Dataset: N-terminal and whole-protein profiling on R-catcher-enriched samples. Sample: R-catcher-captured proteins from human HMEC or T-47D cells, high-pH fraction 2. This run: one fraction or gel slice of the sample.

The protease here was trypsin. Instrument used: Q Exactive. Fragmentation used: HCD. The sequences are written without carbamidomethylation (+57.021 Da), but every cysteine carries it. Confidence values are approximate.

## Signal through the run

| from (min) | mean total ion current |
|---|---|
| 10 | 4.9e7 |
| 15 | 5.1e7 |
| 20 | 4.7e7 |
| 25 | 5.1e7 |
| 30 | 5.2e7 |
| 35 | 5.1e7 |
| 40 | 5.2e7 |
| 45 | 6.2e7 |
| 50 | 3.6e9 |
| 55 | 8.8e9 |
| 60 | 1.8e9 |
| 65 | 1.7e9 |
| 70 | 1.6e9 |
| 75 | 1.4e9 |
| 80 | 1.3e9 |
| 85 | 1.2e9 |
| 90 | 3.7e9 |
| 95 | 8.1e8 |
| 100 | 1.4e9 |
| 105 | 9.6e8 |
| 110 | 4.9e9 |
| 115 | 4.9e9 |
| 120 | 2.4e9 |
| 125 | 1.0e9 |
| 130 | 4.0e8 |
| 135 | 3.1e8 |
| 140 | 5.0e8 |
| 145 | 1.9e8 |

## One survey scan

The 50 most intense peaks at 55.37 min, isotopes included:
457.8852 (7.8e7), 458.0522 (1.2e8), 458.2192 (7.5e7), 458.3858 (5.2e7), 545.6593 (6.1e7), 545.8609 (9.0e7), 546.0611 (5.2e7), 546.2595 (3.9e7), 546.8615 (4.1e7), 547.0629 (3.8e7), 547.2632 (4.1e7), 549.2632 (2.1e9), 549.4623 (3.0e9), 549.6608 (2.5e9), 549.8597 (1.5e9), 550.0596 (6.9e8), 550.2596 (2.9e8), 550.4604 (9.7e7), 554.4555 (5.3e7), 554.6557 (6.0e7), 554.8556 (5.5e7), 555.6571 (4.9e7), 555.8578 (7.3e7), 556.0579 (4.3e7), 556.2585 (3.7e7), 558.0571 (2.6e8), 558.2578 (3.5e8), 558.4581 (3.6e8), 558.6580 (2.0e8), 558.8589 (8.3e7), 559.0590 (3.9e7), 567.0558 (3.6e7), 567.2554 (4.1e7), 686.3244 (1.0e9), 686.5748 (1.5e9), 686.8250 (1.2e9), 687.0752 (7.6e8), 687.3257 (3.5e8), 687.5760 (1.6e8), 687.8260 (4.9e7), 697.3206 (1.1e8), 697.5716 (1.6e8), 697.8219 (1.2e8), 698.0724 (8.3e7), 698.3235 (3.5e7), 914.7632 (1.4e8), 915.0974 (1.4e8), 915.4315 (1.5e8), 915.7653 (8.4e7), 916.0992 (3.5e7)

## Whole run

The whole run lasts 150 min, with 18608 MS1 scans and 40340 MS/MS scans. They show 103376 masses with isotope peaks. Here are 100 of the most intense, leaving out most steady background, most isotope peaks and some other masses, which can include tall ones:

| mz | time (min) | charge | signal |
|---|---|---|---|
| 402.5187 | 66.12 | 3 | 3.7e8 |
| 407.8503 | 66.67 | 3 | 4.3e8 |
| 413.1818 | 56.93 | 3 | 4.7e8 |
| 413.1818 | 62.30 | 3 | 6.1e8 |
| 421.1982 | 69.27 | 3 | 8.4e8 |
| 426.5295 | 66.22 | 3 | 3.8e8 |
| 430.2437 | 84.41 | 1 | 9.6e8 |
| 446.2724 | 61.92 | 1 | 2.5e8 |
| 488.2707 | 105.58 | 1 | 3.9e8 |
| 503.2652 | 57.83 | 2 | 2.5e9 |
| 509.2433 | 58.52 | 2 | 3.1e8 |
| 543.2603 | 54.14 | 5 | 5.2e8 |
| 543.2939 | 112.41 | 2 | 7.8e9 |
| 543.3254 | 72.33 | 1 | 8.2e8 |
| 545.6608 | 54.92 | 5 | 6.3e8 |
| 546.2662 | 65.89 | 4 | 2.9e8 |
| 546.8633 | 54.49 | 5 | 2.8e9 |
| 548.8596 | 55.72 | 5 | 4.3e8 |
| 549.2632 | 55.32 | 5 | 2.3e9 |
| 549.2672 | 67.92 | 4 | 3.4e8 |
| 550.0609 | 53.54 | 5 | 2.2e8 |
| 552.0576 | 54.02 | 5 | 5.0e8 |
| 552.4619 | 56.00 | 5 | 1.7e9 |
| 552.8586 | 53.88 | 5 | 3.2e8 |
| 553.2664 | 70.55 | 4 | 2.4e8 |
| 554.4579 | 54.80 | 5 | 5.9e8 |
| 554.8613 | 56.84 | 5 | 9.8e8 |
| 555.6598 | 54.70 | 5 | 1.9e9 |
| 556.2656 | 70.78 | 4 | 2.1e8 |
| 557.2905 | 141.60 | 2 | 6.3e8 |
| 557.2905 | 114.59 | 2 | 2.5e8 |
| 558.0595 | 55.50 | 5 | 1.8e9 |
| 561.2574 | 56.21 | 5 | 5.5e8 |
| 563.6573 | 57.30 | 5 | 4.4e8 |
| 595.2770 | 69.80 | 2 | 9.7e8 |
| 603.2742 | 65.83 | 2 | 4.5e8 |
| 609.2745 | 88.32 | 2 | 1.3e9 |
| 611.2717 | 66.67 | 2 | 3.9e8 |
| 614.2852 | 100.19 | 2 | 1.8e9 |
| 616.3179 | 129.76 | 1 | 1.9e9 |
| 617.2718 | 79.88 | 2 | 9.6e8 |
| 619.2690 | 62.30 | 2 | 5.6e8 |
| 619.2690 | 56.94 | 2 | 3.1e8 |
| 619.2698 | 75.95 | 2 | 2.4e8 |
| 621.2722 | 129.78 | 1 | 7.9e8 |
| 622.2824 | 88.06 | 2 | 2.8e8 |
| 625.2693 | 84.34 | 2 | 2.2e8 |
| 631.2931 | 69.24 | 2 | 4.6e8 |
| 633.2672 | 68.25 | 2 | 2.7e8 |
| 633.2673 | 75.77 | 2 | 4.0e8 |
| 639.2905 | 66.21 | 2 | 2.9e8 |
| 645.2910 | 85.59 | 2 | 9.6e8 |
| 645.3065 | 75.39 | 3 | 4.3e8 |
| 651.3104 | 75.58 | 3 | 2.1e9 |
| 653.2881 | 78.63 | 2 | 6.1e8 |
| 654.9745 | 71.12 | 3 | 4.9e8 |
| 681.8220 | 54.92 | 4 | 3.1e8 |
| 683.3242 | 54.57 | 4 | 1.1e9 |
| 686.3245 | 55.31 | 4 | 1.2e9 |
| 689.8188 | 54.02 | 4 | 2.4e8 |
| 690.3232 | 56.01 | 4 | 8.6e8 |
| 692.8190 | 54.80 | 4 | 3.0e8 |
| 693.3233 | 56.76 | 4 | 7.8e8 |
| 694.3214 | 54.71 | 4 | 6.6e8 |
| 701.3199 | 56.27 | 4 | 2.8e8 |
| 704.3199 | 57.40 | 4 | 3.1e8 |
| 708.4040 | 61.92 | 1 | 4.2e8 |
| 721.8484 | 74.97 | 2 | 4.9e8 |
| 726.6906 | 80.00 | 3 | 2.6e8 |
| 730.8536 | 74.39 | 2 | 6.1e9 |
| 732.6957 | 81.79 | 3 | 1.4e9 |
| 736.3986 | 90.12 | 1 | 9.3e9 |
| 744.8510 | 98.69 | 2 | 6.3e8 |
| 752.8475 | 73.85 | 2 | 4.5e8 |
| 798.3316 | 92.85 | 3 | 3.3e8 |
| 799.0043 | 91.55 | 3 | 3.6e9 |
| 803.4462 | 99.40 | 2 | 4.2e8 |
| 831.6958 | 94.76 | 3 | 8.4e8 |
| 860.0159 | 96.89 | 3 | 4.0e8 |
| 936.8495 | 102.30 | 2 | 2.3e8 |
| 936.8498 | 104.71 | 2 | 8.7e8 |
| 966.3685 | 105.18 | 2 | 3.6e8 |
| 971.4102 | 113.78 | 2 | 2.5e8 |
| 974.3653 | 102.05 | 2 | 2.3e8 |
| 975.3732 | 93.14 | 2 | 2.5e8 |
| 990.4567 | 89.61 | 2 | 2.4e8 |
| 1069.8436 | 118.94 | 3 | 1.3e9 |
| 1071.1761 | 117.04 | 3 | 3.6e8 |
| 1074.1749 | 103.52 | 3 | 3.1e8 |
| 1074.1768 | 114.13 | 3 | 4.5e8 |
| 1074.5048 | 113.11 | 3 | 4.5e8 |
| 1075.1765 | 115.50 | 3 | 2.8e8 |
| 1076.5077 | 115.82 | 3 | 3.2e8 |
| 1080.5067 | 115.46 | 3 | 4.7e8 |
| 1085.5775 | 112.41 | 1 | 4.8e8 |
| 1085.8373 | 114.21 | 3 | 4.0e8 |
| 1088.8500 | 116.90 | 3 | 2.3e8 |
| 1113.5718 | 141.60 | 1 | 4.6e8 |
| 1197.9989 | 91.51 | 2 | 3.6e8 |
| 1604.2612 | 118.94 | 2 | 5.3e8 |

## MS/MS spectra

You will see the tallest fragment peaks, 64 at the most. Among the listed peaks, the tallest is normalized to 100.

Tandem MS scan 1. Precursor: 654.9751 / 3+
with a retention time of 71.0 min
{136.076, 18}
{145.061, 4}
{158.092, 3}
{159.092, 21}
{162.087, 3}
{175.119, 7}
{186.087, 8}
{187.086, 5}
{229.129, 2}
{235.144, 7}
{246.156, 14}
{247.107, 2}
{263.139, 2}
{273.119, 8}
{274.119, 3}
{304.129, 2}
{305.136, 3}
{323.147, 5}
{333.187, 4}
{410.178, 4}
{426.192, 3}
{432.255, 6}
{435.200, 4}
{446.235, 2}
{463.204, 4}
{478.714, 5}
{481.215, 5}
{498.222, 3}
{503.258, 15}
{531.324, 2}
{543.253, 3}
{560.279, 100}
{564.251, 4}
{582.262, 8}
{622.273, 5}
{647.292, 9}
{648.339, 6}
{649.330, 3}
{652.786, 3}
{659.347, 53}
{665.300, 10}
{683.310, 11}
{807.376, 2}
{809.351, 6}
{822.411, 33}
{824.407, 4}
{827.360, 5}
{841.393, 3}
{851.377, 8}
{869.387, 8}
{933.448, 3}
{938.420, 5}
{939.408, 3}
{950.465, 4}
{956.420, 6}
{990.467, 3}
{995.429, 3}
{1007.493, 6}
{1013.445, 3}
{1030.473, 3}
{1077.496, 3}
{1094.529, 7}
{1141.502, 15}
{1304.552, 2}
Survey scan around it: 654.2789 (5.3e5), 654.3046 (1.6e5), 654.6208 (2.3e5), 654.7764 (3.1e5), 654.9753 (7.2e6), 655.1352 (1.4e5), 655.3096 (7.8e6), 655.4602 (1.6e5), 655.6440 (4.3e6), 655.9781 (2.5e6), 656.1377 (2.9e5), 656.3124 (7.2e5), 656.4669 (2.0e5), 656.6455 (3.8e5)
Best match: NAHSATTWSGQYVGGAEAR
Chance of being right: 0.99
Lower-ranked matches: n/a
Peak annotations: y1 at 175.119, y2 at 246.156, y4 at 446.235, y5 at 503.258, y6 at 560.279, y7 at 659.347, y8 at 822.411, y9 at 950.465, y10 at 1007.493, y11 at 1094.529, b2 at 186.087, b3 at 323.147, b4 at 410.178, b5 at 481.215, b6 at 582.262, b7 at 683.310, b8 at 869.387, b8(2+) at 435.200, b9 at 956.420, b9(2+) at 478.714, b10 at 1013.445, b11 at 1141.502, b12(2+) at 652.786, y2-NH3 at 229.129, y6-NH3 at 543.253, y9-NH3 at 933.448, y10-NH3 at 990.467, y11-NH3 at 1077.496, b3-H2O at 305.136, b5-H2O at 463.204, b6-H2O at 564.251, b7-H2O at 665.300, b8-H2O at 851.377, b8-H2O(2+) at 426.192, b9-H2O at 938.420, b10-H2O at 995.429, b10-H2O(2+) at 498.222, a2 at 158.092, a8 at 841.393, internal SG at 145.061, internal YV-CO at 235.144, internal YV at 263.139, internal SGQ at 273.119, internal WS at 274.119, imm Y at 136.076, imm W at 159.092

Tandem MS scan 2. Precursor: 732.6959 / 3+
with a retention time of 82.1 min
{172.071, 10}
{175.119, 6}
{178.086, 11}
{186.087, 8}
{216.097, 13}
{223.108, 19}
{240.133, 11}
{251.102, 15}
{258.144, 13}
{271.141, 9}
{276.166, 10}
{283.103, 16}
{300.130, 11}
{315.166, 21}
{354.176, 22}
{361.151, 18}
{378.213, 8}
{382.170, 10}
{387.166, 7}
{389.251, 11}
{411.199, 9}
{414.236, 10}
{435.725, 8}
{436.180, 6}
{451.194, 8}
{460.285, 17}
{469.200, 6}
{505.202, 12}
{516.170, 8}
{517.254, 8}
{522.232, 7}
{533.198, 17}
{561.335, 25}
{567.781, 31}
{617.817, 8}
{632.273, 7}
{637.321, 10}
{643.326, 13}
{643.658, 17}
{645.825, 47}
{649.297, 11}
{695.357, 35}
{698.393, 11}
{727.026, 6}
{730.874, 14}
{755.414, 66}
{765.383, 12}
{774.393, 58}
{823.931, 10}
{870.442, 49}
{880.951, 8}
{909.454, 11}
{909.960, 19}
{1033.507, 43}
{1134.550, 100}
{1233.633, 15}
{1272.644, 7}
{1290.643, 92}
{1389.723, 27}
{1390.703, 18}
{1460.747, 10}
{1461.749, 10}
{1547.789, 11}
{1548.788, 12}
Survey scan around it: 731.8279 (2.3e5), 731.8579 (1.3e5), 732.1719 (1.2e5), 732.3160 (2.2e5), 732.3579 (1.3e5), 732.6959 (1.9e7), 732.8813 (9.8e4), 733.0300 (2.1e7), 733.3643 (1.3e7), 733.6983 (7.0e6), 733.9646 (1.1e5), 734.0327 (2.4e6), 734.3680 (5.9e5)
Best match: YSQGNVSAVGVTYDGHTALTR
Chance of being right: 0.99
Lower-ranked matches: n/a
Peak annotations: y1 at 175.119, y2 at 276.166, y3 at 389.251, y4 at 460.285, y5 at 561.335, y6 at 698.393, y7 at 755.414, y7(2+) at 378.213, y8 at 870.442, y8(2+) at 435.725, y9 at 1033.507, y9(2+) at 517.254, y10 at 1134.550, y10(2+) at 567.781, y11 at 1233.633, y12 at 1290.643, y12(2+) at 645.825, y13 at 1389.723, y13(2+) at 695.357, y14 at 1460.747, y14(2+) at 730.874, y15 at 1547.789, y15(2+) at 774.393, y16(2+) at 823.931, y17(2+) at 880.951, y18(2+) at 909.454, b2 at 251.102, b4 at 436.180, b6 at 649.297, y12-H2O at 1272.644, y15-H2O(2+) at 765.383, b3-H2O at 361.151, b5-NH3 at 533.198, b6-NH3 at 632.273, a2 at 223.108, precursor-NH3(3+) at 727.026, internal GN at 172.071, internal QG at 186.087, internal SQ at 216.097, internal VSA-H2O at 240.133, internal VSA at 258.144, internal GNV at 271.141, internal QGN at 300.130, internal SAVG at 315.166, y18(2+) iso1 at 909.960, y14 iso1 at 1461.749, y15 iso1 at 1548.788

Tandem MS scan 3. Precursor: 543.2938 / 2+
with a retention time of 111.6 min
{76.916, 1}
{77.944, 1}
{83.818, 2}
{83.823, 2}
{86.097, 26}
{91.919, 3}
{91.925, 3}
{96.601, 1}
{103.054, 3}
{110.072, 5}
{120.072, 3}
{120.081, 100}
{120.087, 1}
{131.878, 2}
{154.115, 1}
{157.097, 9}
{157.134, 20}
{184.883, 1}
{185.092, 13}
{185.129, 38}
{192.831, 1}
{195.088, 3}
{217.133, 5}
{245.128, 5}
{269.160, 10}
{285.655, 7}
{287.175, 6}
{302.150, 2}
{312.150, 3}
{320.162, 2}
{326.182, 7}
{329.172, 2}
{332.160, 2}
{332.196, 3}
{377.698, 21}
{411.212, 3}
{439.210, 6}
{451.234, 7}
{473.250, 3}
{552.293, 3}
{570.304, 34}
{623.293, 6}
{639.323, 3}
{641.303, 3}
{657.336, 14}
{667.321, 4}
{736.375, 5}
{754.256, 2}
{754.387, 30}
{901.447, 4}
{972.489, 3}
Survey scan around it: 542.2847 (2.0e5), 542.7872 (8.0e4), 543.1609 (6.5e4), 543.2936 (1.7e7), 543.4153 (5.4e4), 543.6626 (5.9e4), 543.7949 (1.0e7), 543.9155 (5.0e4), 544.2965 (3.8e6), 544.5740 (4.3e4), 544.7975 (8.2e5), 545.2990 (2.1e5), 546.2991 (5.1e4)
Best match: LAFPSPFGHL
Chance of being right: 0.99
Lower-ranked matches: n/a
Peak annotations: y2 at 269.160, y3 at 326.182, y4 at 473.250, y5 at 570.304, y5(2+) at 285.655, y6 at 657.336, y6(2+) at 329.172, y7 at 754.387, y7(2+) at 377.698, y8(2+) at 451.234, y9 at 972.489, b2 at 185.129, b3 at 332.196, y6-H2O at 639.323, y7-H2O at 736.375, a2 at 157.134, internal PS-CO at 157.097, internal PS at 185.092, internal GH at 195.088, internal FP-CO at 217.133, internal FP at 245.128, internal PFG at 302.150, internal FPS at 332.160, internal PFGH at 439.210, internal PSPFGH at 623.293, imm L/I at 86.097, imm H at 110.072, imm F at 120.081

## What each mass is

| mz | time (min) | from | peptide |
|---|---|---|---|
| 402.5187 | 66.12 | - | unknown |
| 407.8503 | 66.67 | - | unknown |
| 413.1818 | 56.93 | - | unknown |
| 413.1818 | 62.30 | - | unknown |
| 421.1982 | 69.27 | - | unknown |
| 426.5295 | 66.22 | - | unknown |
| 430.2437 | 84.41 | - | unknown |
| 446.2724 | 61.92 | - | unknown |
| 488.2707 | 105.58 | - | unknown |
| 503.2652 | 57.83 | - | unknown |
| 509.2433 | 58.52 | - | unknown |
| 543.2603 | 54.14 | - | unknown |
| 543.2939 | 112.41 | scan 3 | LAFPSPFGHL |
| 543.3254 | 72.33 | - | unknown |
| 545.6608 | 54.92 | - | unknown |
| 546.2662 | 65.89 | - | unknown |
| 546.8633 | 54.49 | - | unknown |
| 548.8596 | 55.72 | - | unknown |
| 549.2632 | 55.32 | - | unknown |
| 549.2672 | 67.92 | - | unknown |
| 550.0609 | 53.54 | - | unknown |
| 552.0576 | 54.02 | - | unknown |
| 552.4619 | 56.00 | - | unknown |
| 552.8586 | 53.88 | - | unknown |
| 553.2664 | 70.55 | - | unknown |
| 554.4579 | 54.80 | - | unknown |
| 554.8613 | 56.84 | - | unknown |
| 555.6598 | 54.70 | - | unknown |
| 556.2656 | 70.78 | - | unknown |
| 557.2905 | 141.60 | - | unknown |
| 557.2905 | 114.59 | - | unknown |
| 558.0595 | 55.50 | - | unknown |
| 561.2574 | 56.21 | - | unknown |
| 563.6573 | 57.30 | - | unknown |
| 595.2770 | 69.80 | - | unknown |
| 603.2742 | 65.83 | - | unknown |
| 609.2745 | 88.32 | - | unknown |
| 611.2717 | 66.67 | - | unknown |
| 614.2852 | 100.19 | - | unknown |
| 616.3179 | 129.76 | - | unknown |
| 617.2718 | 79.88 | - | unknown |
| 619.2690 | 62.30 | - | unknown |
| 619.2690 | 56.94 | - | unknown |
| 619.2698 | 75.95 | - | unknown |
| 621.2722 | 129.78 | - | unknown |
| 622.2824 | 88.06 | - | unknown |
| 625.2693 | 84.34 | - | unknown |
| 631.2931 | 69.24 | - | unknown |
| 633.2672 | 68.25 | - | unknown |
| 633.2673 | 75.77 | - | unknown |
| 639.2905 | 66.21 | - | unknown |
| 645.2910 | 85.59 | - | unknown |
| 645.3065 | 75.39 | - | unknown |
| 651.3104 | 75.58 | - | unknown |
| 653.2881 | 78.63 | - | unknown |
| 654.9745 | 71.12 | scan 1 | NAHSATTWSGQYVGGAEAR |
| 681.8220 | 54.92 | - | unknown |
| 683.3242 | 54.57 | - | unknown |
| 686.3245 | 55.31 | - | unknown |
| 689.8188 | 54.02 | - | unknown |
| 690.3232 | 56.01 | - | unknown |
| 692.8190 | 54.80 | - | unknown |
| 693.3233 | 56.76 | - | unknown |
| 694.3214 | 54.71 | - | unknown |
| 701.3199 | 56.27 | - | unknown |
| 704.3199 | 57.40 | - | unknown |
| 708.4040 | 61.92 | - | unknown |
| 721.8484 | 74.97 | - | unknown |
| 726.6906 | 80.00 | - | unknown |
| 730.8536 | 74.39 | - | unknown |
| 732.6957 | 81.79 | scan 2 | YSQGNVSAVGVTYDGHTALTR |
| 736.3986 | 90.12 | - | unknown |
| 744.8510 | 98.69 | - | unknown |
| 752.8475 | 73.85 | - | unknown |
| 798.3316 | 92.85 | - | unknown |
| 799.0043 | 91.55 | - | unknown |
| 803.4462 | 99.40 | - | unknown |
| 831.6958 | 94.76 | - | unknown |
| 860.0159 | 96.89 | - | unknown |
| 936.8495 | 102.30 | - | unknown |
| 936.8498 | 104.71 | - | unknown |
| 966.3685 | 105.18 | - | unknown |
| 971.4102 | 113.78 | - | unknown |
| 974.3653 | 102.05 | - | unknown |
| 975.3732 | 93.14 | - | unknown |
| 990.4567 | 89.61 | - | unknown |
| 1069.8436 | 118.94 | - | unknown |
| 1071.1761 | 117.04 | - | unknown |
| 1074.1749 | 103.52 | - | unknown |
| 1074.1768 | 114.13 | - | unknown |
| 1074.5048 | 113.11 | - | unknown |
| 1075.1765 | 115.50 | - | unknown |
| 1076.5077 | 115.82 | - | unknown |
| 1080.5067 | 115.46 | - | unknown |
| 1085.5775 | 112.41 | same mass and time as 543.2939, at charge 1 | LAFPSPFGHL |
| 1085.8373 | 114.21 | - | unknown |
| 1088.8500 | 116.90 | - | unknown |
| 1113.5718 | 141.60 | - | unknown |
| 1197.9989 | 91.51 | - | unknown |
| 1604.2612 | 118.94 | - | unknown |